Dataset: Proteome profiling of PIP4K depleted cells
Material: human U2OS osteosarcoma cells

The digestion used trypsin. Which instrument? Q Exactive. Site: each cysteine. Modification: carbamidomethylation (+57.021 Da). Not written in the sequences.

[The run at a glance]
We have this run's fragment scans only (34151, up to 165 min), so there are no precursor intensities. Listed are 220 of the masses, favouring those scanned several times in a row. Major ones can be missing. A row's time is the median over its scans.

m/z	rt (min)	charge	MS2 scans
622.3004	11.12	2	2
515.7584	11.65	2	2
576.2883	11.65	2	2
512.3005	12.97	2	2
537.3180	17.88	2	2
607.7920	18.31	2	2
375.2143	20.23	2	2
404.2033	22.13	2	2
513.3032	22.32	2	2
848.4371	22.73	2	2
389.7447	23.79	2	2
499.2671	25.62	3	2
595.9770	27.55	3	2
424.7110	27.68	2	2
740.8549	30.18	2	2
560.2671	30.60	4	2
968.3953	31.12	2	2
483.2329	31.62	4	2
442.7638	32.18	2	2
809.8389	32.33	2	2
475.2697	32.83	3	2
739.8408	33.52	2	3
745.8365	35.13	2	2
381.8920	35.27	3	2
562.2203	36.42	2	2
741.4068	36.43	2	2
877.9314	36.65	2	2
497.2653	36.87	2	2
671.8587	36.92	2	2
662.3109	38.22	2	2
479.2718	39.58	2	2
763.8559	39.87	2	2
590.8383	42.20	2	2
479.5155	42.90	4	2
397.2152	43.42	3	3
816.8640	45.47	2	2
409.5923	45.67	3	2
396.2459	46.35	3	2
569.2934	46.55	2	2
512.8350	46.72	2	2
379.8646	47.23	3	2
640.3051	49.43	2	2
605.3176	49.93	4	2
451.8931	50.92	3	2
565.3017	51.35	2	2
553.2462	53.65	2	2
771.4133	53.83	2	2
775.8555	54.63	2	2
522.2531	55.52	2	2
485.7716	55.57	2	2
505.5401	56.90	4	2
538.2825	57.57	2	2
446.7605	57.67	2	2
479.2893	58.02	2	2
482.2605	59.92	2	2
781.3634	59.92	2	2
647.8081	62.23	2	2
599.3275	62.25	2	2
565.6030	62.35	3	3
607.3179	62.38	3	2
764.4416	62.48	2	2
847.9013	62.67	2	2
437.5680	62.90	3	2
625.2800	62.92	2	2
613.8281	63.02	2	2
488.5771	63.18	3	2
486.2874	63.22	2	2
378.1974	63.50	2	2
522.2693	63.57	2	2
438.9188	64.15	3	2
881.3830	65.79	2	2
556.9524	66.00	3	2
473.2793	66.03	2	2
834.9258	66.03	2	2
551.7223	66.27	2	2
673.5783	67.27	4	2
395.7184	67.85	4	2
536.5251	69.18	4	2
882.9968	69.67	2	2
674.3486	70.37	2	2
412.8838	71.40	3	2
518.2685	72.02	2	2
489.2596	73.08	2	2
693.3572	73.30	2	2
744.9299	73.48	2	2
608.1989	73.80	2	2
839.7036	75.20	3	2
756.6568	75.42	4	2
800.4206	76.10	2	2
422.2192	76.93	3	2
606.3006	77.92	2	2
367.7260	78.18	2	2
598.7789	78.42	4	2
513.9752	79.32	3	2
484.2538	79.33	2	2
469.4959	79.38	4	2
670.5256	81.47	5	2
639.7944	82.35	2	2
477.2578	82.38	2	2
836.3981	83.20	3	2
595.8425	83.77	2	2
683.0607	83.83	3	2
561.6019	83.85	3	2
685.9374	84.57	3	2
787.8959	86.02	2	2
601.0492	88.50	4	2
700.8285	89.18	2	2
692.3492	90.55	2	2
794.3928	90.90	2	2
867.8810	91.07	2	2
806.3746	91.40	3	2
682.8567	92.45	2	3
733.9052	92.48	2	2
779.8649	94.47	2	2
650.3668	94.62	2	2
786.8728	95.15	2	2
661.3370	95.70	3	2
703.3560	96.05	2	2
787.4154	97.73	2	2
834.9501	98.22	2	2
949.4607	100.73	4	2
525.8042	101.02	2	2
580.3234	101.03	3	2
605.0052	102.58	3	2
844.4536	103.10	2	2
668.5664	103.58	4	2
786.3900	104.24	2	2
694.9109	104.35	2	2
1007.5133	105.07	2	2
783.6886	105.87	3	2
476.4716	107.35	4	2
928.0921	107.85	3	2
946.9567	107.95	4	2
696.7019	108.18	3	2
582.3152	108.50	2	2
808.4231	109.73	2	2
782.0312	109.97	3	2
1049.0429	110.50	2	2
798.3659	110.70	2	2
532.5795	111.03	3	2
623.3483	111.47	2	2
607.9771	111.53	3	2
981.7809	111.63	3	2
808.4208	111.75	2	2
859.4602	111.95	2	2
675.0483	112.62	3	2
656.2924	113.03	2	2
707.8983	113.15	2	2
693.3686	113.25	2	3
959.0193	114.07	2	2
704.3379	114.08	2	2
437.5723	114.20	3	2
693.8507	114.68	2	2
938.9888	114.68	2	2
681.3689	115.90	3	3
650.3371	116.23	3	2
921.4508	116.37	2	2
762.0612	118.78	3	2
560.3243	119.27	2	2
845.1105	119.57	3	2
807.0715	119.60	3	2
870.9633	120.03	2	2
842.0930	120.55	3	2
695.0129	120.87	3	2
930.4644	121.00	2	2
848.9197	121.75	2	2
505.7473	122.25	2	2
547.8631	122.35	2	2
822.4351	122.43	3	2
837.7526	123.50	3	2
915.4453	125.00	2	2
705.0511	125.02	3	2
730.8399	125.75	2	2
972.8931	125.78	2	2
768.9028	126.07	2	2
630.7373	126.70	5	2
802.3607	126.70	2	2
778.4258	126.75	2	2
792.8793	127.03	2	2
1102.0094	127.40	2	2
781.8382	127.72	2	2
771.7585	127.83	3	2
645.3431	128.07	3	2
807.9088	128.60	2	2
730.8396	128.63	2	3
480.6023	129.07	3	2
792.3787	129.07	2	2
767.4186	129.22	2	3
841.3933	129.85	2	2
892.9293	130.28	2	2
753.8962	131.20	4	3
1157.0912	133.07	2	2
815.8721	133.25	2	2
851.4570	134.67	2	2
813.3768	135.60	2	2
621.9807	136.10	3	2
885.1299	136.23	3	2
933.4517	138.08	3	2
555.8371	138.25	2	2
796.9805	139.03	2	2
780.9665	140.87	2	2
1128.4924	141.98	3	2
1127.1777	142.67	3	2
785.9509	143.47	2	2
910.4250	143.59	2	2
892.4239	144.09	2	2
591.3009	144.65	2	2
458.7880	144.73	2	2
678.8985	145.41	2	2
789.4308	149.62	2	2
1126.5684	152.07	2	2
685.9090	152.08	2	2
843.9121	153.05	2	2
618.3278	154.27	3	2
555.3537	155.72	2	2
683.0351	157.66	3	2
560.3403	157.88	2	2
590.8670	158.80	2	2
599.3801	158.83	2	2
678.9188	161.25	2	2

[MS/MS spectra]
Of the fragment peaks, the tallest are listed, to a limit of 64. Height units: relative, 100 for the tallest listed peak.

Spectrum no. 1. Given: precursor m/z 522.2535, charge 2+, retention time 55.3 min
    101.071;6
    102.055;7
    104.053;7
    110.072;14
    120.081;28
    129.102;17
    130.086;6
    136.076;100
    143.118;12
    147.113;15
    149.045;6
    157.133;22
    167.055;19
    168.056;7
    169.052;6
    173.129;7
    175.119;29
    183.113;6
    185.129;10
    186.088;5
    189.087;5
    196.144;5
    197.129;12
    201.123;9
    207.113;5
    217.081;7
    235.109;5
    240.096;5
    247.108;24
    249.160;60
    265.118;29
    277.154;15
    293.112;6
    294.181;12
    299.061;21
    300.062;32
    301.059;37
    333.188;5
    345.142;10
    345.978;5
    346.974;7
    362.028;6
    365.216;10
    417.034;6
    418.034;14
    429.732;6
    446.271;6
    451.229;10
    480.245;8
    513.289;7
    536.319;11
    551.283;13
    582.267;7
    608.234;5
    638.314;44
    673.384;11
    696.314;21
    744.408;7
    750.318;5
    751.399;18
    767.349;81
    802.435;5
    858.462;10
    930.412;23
Interpretation: EYLSADAFK (99%)
Explained peaks: a1+ = 102.055; immonium F = 120.081; y1-H2O+ = 129.102; y1-NH3+ = 130.086; immonium Y = 136.076; y1+ = 147.113; a2+ = 265.118; y2-NH3+ = 277.154; b2+ = 293.112; y2+ = 294.181; internal-SADA = 345.142; y3+ = 365.216; y4+ = 480.245; y5+ = 551.283; y6+ = 638.314; y7+ = 751.399

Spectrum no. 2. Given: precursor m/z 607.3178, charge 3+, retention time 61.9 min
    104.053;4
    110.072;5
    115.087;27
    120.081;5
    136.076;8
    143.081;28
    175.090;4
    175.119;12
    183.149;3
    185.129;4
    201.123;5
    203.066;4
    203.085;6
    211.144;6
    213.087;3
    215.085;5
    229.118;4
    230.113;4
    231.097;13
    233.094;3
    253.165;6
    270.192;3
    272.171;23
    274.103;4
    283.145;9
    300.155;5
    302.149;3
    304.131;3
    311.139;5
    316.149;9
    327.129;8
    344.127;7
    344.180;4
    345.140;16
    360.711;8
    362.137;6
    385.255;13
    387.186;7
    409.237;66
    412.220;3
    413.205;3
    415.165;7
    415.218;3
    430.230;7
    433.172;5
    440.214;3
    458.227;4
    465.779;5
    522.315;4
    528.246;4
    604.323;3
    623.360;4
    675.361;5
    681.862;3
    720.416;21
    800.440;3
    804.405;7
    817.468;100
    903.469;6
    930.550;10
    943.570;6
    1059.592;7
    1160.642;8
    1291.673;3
Interpretation: AASDIAMTELPPTHPIR (99%)
Explained peaks: immonium M = 104.053; immonium H = 110.072; a2+ = 115.087; b2+ = 143.081; internal-AM-CO = 175.090; y1+ = 175.119; internal-LP-CO = 183.149; internal-IA = 185.129; internal-DI-CO = 201.123; internal-SD = 203.066; internal-AM = 203.085; internal-LP = 211.144; internal-TE-H2O = 213.087; internal-MT-H2O = 215.085; internal-DI = 229.118; b3+ = 230.113; internal-TE = 231.097; internal-MT = 233.094; y2-H2O+ = 270.192; internal-ASD = 274.103; internal-DIA = 300.155; internal-AMT = 304.131; internal-SDI = 316.149; b4-H2O+ = 327.129; internal-MTE-H2O = 344.127; internal-TEL = 344.180; b4+ = 345.140; y6++ = 360.711; internal-MTE = 362.137; y3+ = 385.255; internal-ASDI = 387.186; y7++ = 409.237; a5+ = 430.230; internal-AMTE = 433.172; b5-H2O+ = 440.214; b5+ = 458.227; y8++ = 465.779; y4+ = 522.315; y5+ = 623.360; y12++ = 681.862; y6+ = 720.416; y7-NH3+ = 800.440; y7+ = 817.468; y8+ = 930.550; y9+ = 1059.592; y10+ = 1160.642; y11+ = 1291.673

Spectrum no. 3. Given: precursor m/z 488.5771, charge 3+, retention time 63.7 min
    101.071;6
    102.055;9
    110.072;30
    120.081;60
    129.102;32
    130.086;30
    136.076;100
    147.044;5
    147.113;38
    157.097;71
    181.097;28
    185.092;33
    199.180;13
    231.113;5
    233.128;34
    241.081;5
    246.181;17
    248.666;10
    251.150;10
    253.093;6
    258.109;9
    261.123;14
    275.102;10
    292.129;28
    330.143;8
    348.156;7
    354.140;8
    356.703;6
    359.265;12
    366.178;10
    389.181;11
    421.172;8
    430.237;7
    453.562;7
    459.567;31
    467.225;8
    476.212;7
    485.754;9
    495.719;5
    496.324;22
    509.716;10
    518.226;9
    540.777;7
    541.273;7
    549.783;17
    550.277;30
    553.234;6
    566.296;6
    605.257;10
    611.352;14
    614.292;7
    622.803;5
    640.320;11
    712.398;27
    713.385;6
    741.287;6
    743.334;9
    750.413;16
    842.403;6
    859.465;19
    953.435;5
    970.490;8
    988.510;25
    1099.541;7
Interpretation: SPYQEFTDHLVK (99%)
Explained peaks: immonium Q = 101.071; immonium E = 102.055; immonium H = 110.072; immonium F = 120.081; y1-H2O+ = 129.102; y1-NH3+ = 130.086; immonium Y = 136.076; y1+ = 147.113; a2+ = 157.097; b2+ = 185.092; internal-PY-CO = 233.128; y2+ = 246.181; y4++ = 248.666; internal-HL = 251.150; internal-DH = 253.093; internal-QE = 258.109; internal-PY = 261.123; internal-YQ = 292.129; b3-H2O+ = 330.143; b3+ = 348.156; internal-TDH = 354.140; y6++ = 356.703; y3+ = 359.265; internal-DHL = 366.178; internal-PYQ = 389.181; internal-YQE = 421.172; y7++ = 430.237; y11+++ = 459.567; internal-TDHL = 467.225; b4+ = 476.212; y8-H2O++ = 485.754; y4+ = 496.324; internal-PYQE = 518.226; y9-H2O++ = 549.783; y9-NH3++ = 550.277; b9++ = 553.234; b5+ = 605.257; y5+ = 611.352; y10++ = 640.320; y6+ = 712.398; y7+ = 859.465; y8+ = 988.510; y9-NH3+ = 1099.541

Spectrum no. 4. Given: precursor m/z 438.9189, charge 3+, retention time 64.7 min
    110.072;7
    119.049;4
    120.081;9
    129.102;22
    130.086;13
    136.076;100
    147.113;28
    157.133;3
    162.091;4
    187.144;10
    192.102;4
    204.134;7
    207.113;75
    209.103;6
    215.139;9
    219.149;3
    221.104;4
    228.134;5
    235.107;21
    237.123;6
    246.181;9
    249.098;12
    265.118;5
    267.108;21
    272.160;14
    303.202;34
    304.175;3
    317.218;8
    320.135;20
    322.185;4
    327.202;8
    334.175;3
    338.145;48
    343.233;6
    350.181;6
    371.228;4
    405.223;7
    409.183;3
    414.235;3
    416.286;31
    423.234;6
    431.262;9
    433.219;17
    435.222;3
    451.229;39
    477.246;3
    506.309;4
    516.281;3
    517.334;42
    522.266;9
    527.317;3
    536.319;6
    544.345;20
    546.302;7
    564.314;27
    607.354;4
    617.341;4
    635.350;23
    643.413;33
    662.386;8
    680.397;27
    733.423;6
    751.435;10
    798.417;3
Interpretation: EHALLAYTLGVK (99%)
Explained peaks: immonium H = 110.072; y1-H2O+ = 129.102; y1-NH3+ = 130.086; immonium Y = 136.076; y1+ = 147.113; internal-TL-CO = 187.144; internal-AY-CO = 207.113; internal-HA = 209.103; internal-TL = 215.139; internal-AY = 235.107; internal-YT-CO = 237.123; y2+ = 246.181; b2-H2O+ = 249.098; internal-YT = 265.118; b2+ = 267.108; internal-TLG = 272.160; y3+ = 303.202; b3-H2O+ = 320.135; internal-HAL = 322.185; b3+ = 338.145; internal-TLGV = 371.228; y4+ = 416.286; a4+ = 423.234; b4-H2O+ = 433.219; internal-YTLG = 435.222; b4+ = 451.229; y5+ = 517.334; a5+ = 536.319; b5-H2O+ = 546.302; b5+ = 564.314; a6+ = 607.354; b6-H2O+ = 617.341; b6+ = 635.350; y6-H2O+ = 662.386; y6+ = 680.397; y7-H2O+ = 733.423; y7+ = 751.435; b7+ = 798.417

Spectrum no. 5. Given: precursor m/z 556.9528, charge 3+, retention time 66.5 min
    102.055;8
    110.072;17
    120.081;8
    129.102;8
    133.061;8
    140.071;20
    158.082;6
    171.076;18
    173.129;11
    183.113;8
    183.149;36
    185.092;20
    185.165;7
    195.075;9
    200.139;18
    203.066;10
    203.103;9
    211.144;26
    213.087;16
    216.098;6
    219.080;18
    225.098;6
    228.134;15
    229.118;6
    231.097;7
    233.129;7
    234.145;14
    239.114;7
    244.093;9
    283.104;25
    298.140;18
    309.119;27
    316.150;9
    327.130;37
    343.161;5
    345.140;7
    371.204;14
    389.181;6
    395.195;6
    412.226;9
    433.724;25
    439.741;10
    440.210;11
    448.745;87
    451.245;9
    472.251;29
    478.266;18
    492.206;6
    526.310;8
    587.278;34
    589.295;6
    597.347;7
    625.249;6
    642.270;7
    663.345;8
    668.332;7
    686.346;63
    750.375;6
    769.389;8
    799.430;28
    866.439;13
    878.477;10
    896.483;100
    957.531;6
Interpretation: ETNLDSLPLVDTHSK (99%)
Explained peaks: a1+ = 102.055; immonium H = 110.072; y1-H2O+ = 129.102; internal-LP-CO = 183.149; internal-NL-CO = 200.139; internal-DS = 203.066; a2+ = 203.103; internal-LP = 211.144; b2-H2O+ = 213.087; internal-TN = 216.098; internal-HS = 225.098; internal-NL = 228.134; internal-LD = 229.118; b2+ = 231.097; y2+ = 234.145; internal-TH = 239.114; internal-LDS-H2O = 298.140; internal-LDS = 316.150; b3-H2O+ = 327.130; internal-NLD = 343.161; b3+ = 345.140; y3+ = 371.204; y8-H2O++ = 439.741; b4-H2O+ = 440.210; y8++ = 448.745; y4+ = 472.251; y5+ = 587.278; b6-H2O+ = 642.270; internal-PLVDTH = 663.345; y6-H2O+ = 668.332; y6+ = 686.346; y7+ = 799.430; y8-H2O+ = 878.477; y8+ = 896.483

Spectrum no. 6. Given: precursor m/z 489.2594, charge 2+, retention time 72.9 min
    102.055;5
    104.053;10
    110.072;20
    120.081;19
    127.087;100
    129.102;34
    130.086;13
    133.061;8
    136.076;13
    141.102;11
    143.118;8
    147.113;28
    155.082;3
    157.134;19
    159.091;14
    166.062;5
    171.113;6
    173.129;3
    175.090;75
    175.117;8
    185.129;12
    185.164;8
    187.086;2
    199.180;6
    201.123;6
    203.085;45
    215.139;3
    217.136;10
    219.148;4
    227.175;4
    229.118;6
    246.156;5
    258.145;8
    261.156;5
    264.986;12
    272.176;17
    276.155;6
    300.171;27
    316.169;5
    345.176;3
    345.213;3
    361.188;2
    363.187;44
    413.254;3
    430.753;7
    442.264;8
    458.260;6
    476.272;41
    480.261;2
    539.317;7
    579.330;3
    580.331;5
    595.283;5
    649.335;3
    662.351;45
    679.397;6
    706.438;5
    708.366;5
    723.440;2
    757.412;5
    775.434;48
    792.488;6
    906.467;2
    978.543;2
Interpretation: AMLWLSEK (99%)
Explained peaks: immonium E = 102.055; immonium M = 104.053; y1-H2O+ = 129.102; y1-NH3+ = 130.086; y1+ = 147.113; immonium W = 159.091; internal-LS-CO = 173.129; a2+ = 175.090; internal-LS = 201.123; b2+ = 203.085; y2-H2O+ = 258.145; internal-LW-CO = 272.176; y2+ = 276.155; internal-LW = 300.171; b3+ = 316.169; y3-H2O+ = 345.176; y3+ = 363.187; internal-LWL = 413.254; y4-H2O+ = 458.260; y4+ = 476.272; y5+ = 662.351; y6+ = 775.434; y7+ = 906.467

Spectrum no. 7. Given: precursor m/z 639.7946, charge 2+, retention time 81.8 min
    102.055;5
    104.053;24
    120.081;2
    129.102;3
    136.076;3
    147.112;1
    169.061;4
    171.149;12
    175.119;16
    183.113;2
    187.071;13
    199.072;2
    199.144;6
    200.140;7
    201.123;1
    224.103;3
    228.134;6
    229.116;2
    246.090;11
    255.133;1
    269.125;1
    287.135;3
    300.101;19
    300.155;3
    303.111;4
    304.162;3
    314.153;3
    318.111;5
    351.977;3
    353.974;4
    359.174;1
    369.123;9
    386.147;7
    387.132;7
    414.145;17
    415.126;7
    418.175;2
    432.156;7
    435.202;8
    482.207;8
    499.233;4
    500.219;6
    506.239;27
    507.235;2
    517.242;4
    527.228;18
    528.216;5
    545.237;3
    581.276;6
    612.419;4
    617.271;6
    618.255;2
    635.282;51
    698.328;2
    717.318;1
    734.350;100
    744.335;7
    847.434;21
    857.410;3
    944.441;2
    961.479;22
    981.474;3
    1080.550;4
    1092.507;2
Interpretation: EGMNIVEAMER (99%)
Explained peaks: a1+ = 102.055; immonium M = 104.053; b2-H2O+ = 169.061; y1+ = 175.119; b2+ = 187.071; internal-NI-CO = 200.140; internal-VE-CO = 201.123; internal-NI = 228.134; internal-VE = 229.116; internal-MN = 246.090; y2-NH3+ = 287.135; b3-H2O+ = 300.101; internal-VEA = 300.155; internal-GMN = 303.111; y2+ = 304.162; b3+ = 318.111; internal-MNI = 359.174; b4-H2O+ = 414.145; b4-NH3+ = 415.126; y3-NH3+ = 418.175; b4+ = 432.156; y3+ = 435.202; y4+ = 506.239; a5+ = 517.242; b5-H2O+ = 527.228; b5-NH3+ = 528.216; b5+ = 545.237; y5-H2O+ = 617.271; y5-NH3+ = 618.255; y5+ = 635.282; y6-NH3+ = 717.318; y6+ = 734.350; y7+ = 847.434; y8-NH3+ = 944.441; y8+ = 961.479; y9+ = 1092.507

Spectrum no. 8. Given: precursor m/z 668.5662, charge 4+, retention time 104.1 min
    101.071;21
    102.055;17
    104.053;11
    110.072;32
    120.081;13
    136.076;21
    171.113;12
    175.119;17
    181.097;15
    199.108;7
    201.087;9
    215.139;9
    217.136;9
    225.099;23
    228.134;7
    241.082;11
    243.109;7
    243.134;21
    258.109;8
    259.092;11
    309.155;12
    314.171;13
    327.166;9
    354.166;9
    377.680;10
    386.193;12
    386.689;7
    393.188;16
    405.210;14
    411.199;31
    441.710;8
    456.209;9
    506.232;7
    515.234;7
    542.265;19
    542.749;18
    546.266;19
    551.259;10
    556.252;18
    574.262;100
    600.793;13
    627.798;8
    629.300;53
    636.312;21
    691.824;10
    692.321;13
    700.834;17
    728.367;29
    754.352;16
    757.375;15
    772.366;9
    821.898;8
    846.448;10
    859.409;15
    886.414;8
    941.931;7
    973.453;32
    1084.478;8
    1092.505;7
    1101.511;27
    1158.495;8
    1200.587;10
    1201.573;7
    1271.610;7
Interpretation: HSSVYPTQEELEAVQNMVSHTER (99%)
Explained peaks: immonium Q = 101.071; immonium E = 102.055; immonium M = 104.053; immonium H = 110.072; immonium Y = 136.076; internal-AV = 171.113; y1+ = 175.119; internal-PT-H2O = 181.097; internal-PT = 199.108; internal-EA = 201.087; internal-EL-CO = 215.139; b2+ = 225.099; internal-VQ = 228.134; internal-EE-H2O = 241.082; internal-QN = 243.109; internal-EL = 243.134; internal-QE = 258.109; internal-EE = 259.092; internal-PTQ-H2O = 309.155; internal-LEA = 314.171; internal-PTQ = 327.166; b7-H2O++ = 377.680; b7++ = 386.689; b4-H2O+ = 393.188; y3+ = 405.210; b4+ = 411.199; b8-H2O++ = 441.710; internal-PTQE = 456.209; b9-H2O++ = 506.232; b9++ = 515.234; y4+ = 542.265; y9-NH3++ = 542.749; a5+ = 546.266; y9++ = 551.259; b5-H2O+ = 556.252; b5+ = 574.262; y10++ = 600.793; y11-NH3++ = 627.798; y5+ = 629.300; y11++ = 636.312; b12-H2O++ = 691.824; y12-NH3++ = 692.321; y6+ = 728.367; y19+++ = 754.352; y13++ = 757.375; b7+ = 772.366; y14++ = 821.898; y7+ = 859.409; y15++ = 886.414; y16-NH3++ = 941.931; y8+ = 973.453; y9-NH3+ = 1084.478; y9+ = 1101.511; b10+ = 1158.495; y10+ = 1200.587

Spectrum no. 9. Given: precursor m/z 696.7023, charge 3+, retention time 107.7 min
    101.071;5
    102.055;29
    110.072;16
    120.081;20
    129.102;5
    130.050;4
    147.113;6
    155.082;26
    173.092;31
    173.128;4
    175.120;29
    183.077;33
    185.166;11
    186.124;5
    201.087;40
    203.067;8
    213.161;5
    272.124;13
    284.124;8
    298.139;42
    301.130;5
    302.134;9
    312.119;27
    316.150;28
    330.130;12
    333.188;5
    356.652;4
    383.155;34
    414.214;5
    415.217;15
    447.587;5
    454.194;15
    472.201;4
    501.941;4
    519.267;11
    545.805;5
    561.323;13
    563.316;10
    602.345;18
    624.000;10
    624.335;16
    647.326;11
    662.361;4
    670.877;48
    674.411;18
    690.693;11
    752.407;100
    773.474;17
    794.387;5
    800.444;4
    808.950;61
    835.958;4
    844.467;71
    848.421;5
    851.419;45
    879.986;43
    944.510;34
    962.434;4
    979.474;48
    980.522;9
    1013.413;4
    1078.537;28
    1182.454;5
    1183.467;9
Interpretation: EAEAAIYHLQLFEELRR (99%)
Explained peaks: immonium Q = 101.071; a1+ = 102.055; immonium H = 110.072; immonium F = 120.081; a2+ = 173.092; y1+ = 175.120; b2-H2O+ = 183.077; b2+ = 201.087; internal-AEA = 272.124; internal-YH = 301.130; a3+ = 302.134; b3-H2O+ = 312.119; b3+ = 330.130; b4-H2O+ = 383.155; internal-IYH = 414.214; b5-H2O+ = 454.194; b5+ = 472.201; y8++ = 545.805; y9++ = 602.345; y10-NH3++ = 662.361; y10++ = 670.877; parent-H2O+++ = 690.693; y11++ = 752.407; y12-NH3++ = 800.444; y12++ = 808.950; y13-NH3++ = 835.958; y13++ = 844.467; y14++ = 879.986; y15++ = 944.510
Probably co-isolated: DSIVQGFQWGTR, charge 2, m/z 697.35; its peaks: b2+ = 203.067; b3+ = 316.150; y3+ = 333.188; b4+ = 415.217; y4+ = 519.267; y5+ = 647.326; y7+ = 851.419; y8+ = 979.474; y9+ = 1078.537

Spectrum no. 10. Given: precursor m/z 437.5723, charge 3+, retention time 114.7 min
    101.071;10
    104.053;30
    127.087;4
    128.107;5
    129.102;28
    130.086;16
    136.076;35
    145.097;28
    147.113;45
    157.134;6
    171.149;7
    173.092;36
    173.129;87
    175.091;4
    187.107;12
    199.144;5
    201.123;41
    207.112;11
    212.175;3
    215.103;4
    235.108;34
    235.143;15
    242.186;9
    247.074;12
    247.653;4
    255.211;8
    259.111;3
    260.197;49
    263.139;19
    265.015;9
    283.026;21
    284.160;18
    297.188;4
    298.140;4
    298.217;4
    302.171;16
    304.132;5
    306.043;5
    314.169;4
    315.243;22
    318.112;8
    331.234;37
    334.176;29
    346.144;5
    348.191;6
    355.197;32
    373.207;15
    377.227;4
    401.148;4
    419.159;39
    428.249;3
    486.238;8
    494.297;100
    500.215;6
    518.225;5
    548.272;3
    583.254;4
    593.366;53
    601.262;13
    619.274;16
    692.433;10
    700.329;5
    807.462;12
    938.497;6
Interpretation: TVTAMDVVYALK (99%)
Explained peaks: immonium M = 104.053; y1-H2O+ = 129.102; y1-NH3+ = 130.086; immonium Y = 136.076; internal-TA-CO = 145.097; y1+ = 147.113; internal-VV-CO = 171.149; internal-TA = 173.092; a2+ = 173.129; internal-DV-CO = 187.107; internal-VV = 199.144; b2+ = 201.123; internal-YA-CO = 207.112; internal-DV = 215.103; internal-YA = 235.108; internal-VY-CO = 235.143; y2-H2O+ = 242.186; internal-MD = 247.074; y4++ = 247.653; y2+ = 260.197; internal-VY = 263.139; b3-H2O+ = 284.160; y5++ = 297.188; b3+ = 302.171; internal-TAM = 304.132; internal-DVV = 314.169; internal-AMD = 318.112; y3+ = 331.234; internal-VYA = 334.176; internal-MDV = 346.144; internal-YAL = 348.191; b4-H2O+ = 355.197; b4+ = 373.207; internal-TAMD = 419.159; b5-H2O+ = 486.238; y4+ = 494.297; y5+ = 593.366; b6-H2O+ = 601.262; b6+ = 619.274; y6+ = 692.433; b7-H2O+ = 700.329; y7+ = 807.462; y8+ = 938.497

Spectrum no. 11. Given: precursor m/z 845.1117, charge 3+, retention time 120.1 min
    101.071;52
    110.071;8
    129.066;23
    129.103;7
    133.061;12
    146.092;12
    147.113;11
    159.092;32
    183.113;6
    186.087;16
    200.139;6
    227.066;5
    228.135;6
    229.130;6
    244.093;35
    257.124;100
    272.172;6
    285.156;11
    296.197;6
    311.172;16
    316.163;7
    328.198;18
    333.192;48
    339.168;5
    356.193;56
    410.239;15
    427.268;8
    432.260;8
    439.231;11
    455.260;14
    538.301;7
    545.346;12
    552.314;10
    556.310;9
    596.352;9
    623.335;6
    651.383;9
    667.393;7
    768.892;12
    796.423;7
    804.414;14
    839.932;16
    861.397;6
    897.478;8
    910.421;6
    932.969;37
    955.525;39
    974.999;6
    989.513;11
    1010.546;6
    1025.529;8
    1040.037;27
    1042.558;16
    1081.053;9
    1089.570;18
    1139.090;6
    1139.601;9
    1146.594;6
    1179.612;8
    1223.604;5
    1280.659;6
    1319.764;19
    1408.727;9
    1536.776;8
Interpretation: AGQVVTIWAAGAGATHSPPTDLVWK (99%)
Explained peaks: a2+ = 101.071; immonium H = 110.071; b2+ = 129.066; y1-H2O+ = 129.103; y1+ = 147.113; immonium W = 159.092; internal-GQ = 186.087; internal-QV-CO = 200.139; internal-QV = 228.135; a3+ = 229.130; b3+ = 257.124; internal-GQV = 285.156; y2-NH3+ = 316.163; a4+ = 328.198; y2+ = 333.192; b4-NH3+ = 339.168; b4+ = 356.193; a5+ = 427.268; y3+ = 432.260; b5+ = 455.260; b6-H2O+ = 538.301; y4+ = 545.346; b6+ = 556.310; internal-PPTDLV = 623.335; b7-H2O+ = 651.383; y15++ = 768.892; y16++ = 804.414; y17++ = 839.932; y18++ = 932.969; y8+ = 955.525; y19++ = 989.513; y9-NH3+ = 1025.529; y20++ = 1040.037; y9+ = 1042.558; y21-NH3++ = 1081.053; y21++ = 1089.570; y10+ = 1179.612; y11+ = 1280.659; y13+ = 1408.727; y15+ = 1536.776

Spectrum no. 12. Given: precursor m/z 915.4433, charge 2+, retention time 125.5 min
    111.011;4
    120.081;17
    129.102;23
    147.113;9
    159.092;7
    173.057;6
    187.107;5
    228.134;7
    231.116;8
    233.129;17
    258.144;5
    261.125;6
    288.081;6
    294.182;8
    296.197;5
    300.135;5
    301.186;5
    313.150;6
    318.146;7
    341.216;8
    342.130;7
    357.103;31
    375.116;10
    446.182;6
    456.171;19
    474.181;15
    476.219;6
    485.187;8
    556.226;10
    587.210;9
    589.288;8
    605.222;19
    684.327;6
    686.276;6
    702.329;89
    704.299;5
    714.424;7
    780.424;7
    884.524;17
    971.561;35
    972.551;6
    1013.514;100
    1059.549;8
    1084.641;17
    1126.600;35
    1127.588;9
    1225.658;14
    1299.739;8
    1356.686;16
Interpretation: DGDSVMVLPTIPEEEAK (99%)
Explained peaks: y1-H2O+ = 129.102; y1+ = 147.113; b2+ = 173.057; internal-SV = 187.107; internal-VM = 231.116; b3+ = 288.081; internal-SVM-H2O = 300.135; internal-SVM = 318.146; b4-H2O+ = 357.103; b4+ = 375.116; b5-H2O+ = 456.171; b5+ = 474.181; internal-PEEE = 485.187; internal-PEEEA = 556.226; b6-H2O+ = 587.210; b6+ = 605.222; y6-H2O+ = 684.327; b7-H2O+ = 686.276; y6+ = 702.329; b7+ = 704.299; y9+ = 1013.514; y10+ = 1126.600; y11+ = 1225.658; y12+ = 1356.686

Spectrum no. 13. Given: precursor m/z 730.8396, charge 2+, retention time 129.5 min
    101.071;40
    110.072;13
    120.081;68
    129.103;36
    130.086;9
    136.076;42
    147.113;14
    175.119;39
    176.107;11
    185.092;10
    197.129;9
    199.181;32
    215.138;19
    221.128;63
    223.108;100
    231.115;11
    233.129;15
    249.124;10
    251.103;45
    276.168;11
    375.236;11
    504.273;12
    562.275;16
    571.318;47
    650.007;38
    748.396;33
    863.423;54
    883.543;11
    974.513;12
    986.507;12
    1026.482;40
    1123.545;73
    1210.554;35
Interpretation: SYSPYDMLESIR (99%)
Explained peaks: immonium Y = 136.076; y1+ = 175.119; internal-SP = 185.092; a2+ = 223.108; b2+ = 251.103; y3+ = 375.236; y4+ = 504.273; y9++ = 562.275; y6+ = 748.396; y7+ = 863.423; y8+ = 1026.482; y9+ = 1123.545; y10+ = 1210.554

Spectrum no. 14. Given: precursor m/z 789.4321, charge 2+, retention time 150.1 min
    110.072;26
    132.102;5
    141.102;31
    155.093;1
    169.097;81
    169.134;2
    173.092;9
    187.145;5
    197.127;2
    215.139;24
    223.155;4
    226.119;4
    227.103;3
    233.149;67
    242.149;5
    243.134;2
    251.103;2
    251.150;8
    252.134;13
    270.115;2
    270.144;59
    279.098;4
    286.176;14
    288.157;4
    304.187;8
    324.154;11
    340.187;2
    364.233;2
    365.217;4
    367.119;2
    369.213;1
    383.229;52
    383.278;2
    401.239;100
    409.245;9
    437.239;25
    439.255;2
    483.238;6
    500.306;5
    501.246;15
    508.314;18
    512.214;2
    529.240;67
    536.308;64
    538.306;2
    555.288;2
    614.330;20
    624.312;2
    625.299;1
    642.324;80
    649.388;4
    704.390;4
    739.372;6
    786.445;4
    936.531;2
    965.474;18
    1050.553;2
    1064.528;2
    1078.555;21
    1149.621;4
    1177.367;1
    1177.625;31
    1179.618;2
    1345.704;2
Interpretation: DYLHLPPEIVPATL (99%)
Explained peaks: immonium H = 110.072; y1+ = 132.102; internal-PA-CO = 141.102; internal-PA = 169.097; internal-VP-CO = 169.134; internal-AT = 173.092; internal-VP = 197.127; y2-H2O+ = 215.139; internal-LH-CO = 223.155; internal-PE = 227.103; y2+ = 233.149; internal-EI = 243.134; a2+ = 251.103; internal-LH = 251.150; internal-PAT-H2O = 252.134; internal-PAT = 270.144; b2+ = 279.098; y3-H2O+ = 286.176; y3+ = 304.187; internal-PPE = 324.154; internal-PEI = 340.187; internal-LHL = 364.233; internal-VPAT = 369.213; y4-H2O+ = 383.229; y4+ = 401.239; internal-LPPE = 437.239; internal-PEIV = 439.255; b8++ = 483.238; y5+ = 500.306; a4+ = 501.246; b4+ = 529.240; internal-PPEIV = 536.308; a5+ = 614.330; b5-H2O+ = 624.312; b5+ = 642.324; b6+ = 739.372; y9+ = 936.531; b8+ = 965.474; b9+ = 1078.555; b10+ = 1177.625; b12+ = 1345.704

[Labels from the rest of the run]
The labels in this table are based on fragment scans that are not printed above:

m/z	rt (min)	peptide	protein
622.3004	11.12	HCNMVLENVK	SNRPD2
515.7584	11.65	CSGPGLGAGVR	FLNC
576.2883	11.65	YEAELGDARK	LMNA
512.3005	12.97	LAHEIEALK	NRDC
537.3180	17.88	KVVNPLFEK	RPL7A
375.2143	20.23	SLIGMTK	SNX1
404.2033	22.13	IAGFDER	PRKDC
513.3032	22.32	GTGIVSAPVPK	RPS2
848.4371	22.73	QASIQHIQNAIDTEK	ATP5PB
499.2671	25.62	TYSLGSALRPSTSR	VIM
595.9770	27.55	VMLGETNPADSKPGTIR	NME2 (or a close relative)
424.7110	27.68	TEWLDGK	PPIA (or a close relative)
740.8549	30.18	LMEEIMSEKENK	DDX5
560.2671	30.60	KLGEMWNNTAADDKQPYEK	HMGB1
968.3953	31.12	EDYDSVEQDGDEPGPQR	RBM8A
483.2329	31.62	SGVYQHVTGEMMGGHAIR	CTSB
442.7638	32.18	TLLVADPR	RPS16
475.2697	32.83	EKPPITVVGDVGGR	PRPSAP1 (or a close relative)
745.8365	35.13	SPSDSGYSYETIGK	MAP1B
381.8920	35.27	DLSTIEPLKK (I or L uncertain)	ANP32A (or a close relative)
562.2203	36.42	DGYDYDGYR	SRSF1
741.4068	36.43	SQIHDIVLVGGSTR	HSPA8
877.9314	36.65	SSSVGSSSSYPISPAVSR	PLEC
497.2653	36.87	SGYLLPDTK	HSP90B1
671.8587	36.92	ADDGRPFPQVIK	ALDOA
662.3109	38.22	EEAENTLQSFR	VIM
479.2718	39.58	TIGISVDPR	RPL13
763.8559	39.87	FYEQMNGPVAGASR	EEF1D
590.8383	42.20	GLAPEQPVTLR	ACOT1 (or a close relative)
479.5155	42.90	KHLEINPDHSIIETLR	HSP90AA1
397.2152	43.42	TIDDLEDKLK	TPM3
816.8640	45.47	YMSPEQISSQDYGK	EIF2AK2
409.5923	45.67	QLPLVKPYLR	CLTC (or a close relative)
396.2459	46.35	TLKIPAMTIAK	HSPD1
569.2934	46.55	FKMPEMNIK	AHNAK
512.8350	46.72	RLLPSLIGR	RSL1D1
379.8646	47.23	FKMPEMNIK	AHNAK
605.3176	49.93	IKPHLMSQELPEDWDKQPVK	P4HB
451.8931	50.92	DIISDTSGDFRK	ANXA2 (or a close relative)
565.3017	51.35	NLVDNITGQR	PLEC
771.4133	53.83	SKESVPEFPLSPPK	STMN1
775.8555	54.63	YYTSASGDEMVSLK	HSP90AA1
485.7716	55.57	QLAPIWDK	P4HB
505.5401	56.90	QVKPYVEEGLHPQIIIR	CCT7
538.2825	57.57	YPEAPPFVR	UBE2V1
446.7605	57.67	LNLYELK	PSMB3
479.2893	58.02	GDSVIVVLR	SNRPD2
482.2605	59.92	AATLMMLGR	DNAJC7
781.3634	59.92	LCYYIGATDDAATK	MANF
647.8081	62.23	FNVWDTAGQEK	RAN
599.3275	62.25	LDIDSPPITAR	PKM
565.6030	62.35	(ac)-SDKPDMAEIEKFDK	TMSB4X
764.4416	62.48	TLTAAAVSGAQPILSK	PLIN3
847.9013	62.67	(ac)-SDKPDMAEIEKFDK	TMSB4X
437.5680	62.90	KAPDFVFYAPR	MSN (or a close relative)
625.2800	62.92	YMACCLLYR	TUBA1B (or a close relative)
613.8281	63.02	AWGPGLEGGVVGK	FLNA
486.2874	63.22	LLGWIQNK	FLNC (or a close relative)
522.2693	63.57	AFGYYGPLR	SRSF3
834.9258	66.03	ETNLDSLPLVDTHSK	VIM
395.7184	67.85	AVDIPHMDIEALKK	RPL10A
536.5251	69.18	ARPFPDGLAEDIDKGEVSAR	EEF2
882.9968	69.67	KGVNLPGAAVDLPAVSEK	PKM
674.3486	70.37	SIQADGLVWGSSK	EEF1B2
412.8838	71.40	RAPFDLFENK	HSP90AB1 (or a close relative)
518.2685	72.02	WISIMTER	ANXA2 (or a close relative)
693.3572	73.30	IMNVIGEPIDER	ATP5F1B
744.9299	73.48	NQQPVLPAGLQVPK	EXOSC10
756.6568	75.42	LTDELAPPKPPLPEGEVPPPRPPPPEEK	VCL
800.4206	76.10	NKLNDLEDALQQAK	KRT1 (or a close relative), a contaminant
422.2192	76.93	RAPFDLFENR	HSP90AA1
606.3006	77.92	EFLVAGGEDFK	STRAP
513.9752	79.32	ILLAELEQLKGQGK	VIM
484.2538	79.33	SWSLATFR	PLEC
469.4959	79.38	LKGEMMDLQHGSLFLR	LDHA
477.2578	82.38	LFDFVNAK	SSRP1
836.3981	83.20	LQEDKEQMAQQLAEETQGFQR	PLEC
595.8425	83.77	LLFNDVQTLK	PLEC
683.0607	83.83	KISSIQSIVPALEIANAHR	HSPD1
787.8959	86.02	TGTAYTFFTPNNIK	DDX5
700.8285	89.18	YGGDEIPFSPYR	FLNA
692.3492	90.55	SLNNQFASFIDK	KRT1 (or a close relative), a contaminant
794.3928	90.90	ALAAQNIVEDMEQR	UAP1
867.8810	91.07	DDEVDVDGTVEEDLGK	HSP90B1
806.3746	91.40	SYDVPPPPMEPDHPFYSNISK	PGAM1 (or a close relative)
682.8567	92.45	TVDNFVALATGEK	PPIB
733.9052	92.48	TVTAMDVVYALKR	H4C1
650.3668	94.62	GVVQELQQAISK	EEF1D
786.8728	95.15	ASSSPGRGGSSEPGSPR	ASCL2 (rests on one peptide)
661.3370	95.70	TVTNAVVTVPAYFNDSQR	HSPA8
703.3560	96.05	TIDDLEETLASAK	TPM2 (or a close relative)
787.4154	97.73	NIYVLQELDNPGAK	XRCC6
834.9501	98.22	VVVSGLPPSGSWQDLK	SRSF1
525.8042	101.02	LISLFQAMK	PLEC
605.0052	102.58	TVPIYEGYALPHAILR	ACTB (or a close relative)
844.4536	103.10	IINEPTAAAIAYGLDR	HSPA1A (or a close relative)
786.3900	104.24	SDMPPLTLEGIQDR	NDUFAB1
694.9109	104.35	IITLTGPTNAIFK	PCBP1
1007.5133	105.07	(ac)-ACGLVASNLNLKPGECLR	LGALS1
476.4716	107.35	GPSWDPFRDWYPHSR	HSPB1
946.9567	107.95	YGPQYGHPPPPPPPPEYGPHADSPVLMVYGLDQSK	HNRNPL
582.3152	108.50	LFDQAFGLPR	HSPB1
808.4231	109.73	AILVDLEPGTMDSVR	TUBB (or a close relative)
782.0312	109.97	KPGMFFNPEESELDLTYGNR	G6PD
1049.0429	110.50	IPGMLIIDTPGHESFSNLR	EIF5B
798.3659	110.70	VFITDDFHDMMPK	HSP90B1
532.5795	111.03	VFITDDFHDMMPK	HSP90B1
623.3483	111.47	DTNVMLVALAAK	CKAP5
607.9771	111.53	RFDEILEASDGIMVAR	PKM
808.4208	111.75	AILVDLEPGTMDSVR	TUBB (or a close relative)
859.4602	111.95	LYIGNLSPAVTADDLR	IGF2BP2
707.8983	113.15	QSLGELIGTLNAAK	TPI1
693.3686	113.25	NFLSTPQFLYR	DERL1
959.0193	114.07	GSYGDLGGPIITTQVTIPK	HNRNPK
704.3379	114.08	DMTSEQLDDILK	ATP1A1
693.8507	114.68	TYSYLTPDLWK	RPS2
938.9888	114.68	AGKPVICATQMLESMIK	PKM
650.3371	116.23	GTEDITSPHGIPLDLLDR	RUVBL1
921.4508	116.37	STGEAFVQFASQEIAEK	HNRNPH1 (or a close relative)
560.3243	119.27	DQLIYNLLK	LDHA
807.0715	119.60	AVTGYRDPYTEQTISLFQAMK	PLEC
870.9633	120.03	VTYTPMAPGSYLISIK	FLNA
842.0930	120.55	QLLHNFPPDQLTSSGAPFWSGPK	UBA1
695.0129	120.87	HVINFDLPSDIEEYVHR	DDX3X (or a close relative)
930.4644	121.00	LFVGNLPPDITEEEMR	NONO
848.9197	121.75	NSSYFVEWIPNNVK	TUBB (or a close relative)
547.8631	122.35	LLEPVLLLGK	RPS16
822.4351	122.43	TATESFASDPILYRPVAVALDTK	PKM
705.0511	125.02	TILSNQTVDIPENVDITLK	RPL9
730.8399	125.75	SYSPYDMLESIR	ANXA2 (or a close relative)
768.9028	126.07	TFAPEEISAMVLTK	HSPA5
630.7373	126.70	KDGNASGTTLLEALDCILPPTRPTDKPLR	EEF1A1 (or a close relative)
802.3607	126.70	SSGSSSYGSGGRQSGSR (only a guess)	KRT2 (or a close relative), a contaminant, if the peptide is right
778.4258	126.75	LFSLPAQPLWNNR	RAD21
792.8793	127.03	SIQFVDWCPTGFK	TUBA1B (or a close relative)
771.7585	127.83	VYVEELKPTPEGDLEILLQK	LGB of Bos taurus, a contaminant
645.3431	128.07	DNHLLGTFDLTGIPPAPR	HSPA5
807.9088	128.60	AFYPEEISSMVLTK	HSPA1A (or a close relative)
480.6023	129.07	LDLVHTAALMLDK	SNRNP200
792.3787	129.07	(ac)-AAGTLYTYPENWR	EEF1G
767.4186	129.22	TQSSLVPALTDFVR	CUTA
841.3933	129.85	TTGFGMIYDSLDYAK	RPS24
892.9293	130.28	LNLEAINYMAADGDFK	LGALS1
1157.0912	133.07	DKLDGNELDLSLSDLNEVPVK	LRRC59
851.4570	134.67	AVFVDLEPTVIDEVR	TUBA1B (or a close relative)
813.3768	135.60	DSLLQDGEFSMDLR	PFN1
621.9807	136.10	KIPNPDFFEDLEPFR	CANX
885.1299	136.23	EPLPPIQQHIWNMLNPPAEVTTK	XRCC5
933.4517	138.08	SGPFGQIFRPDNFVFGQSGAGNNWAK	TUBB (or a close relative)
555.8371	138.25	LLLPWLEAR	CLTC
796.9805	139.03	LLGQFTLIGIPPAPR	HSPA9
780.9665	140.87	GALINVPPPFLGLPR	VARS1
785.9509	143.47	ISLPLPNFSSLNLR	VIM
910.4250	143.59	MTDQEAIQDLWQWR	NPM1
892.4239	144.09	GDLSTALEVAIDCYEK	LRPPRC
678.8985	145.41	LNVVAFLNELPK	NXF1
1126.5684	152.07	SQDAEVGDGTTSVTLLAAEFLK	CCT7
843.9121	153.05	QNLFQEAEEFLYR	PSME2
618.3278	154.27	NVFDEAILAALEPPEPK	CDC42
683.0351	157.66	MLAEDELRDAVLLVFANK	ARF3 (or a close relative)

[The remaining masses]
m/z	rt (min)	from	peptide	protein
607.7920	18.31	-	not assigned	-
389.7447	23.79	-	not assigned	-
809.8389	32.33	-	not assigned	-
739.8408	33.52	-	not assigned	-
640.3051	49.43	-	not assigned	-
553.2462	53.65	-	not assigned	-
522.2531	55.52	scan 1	EYLSADAFK	ERAP1
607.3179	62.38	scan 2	AASDIAMTELPPTHPIR	YWHAE
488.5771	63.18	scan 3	SPYQEFTDHLVK	RPS2
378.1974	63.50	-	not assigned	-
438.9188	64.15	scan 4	EHALLAYTLGVK	EEF1A1 (or a close relative)
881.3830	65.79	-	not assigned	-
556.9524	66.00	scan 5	ETNLDSLPLVDTHSK	VIM
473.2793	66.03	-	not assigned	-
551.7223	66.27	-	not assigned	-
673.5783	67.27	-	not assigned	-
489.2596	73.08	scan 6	AMLWLSEK	PFKL
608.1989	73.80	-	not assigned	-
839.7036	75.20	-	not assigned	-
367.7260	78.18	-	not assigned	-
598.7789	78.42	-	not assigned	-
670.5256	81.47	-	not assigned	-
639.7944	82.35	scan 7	EGMNIVEAMER	PPIA
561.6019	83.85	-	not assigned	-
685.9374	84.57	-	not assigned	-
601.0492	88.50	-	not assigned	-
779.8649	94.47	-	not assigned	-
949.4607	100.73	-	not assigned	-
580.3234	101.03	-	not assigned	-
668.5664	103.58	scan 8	HSSVYPTQEELEAVQNMVSHTER	ILF3
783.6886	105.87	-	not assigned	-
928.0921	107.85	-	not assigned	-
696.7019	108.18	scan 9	EAEAAIYHLQLFEELRR	PKM
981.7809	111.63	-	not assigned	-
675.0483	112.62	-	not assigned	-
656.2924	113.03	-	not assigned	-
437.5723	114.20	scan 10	TVTAMDVVYALK	H4C1
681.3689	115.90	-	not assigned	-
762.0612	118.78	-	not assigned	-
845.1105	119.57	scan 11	AGQVVTIWAAGAGATHSPPTDLVWK	LMNA
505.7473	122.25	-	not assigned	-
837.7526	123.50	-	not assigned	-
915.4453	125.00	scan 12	DGDSVMVLPTIPEEEAK	PRDX6
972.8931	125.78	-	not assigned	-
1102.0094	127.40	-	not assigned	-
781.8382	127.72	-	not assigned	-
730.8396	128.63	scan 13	SYSPYDMLESIR	ANXA2 (or a close relative)
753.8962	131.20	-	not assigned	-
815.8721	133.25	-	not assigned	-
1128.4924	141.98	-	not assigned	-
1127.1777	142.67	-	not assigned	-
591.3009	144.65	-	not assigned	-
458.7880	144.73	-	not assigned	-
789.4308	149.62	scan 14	DYLHLPPEIVPATL	RPS10 (or a close relative)
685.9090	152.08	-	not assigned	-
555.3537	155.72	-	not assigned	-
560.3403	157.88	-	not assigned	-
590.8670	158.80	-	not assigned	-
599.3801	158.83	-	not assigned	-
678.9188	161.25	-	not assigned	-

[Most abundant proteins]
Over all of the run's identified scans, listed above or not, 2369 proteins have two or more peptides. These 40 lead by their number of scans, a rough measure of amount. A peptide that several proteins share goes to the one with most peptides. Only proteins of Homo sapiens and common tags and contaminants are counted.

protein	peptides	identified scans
Plectin (PLEC, Q15149)	206	285
Neuroblast differentiation-associated protein AHNAK (AHNAK, Q09666)	206	263
Actin, cytoplasmic 1 (ACTB, P60709)	46	239
Heat shock protein HSP 90-beta (HSP90AB1, P08238)	59	193
Myosin-9 (MYH9, P35579)	108	166
Tubulin beta chain (TUBB, P07437)	41	161
Vimentin (VIM, P08670)	47	148
Filamin-A (FLNA, P21333)	88	138
Filamin-C (FLNC, Q14315)	96	136
Tubulin alpha-1B chain (TUBA1B, P68363) (or a close relative)	35	130
Heat shock cognate 71 kDa protein (HSPA8, P11142)	37	122
Glyceraldehyde-3-phosphate dehydrogenase (GAPDH, P04406)	32	120
Pyruvate kinase PKM (PKM, P14618)	46	117
Alpha-enolase (ENO1, P06733)	39	114
Elongation factor 1-alpha 1 (EEF1A1, P68104) (or a close relative)	31	110
Filamin-B (FLNB, O75369)	84	104
DNA-dependent protein kinase catalytic subunit (PRKDC, P78527)	93	101
Histone H4 (H4C1, P62805)	15	99
Alpha-actinin-1 (ACTN1, P12814)	52	97
Fatty acid synthase (FASN, P49327)	78	96
Cytoplasmic dynein 1 heavy chain 1 (DYNC1H1, Q14204)	84	95
Annexin A2 (ANXA2, P07355)	35	95
Clathrin heavy chain 1 (CLTC, Q00610)	64	93
Spectrin beta chain, non-erythrocytic 1 (SPTBN1, Q01082)	68	84
Elongation factor 2 (EEF2, P13639)	45	79
60 kDa heat shock protein, mitochondrial (HSPD1, P10809)	42	79
Talin-1 (TLN1, Q9Y490)	60	77
Spectrin alpha chain, non-erythrocytic 1 (SPTAN1, Q13813)	66	76
Trypsin (P00761, Sus scrofa), a common contaminant	17	75
Keratin, type II cytoskeletal 1 (KRT1, P04264), a common contaminant	31	62
Transitional endoplasmic reticulum ATPase (VCP, P55072)	39	59
Protein disulfide-isomerase (P4HB, P07237)	28	59
Endoplasmic reticulum chaperone BiP (HSPA5, P11021)	27	59
Heat shock protein HSP 90-alpha (HSP90AA1, P07900)	26	59
Ras GTPase-activating-like protein IQGAP1 (IQGAP1, P46940)	50	56
Peptidyl-prolyl cis-trans isomerase A (PPIA, P62937)	20	55
Leucine-rich PPR motif-containing protein, mitochondrial (LRPPRC, P42704)	47	54
Keratin, type I cytoskeletal 9 (KRT9, P35527), a common contaminant	30	54
Prelamin-A/C (LMNA, P02545)	41	53
Histone H2B type 1-D (H2BC5, P58876) (or a close relative)	10	53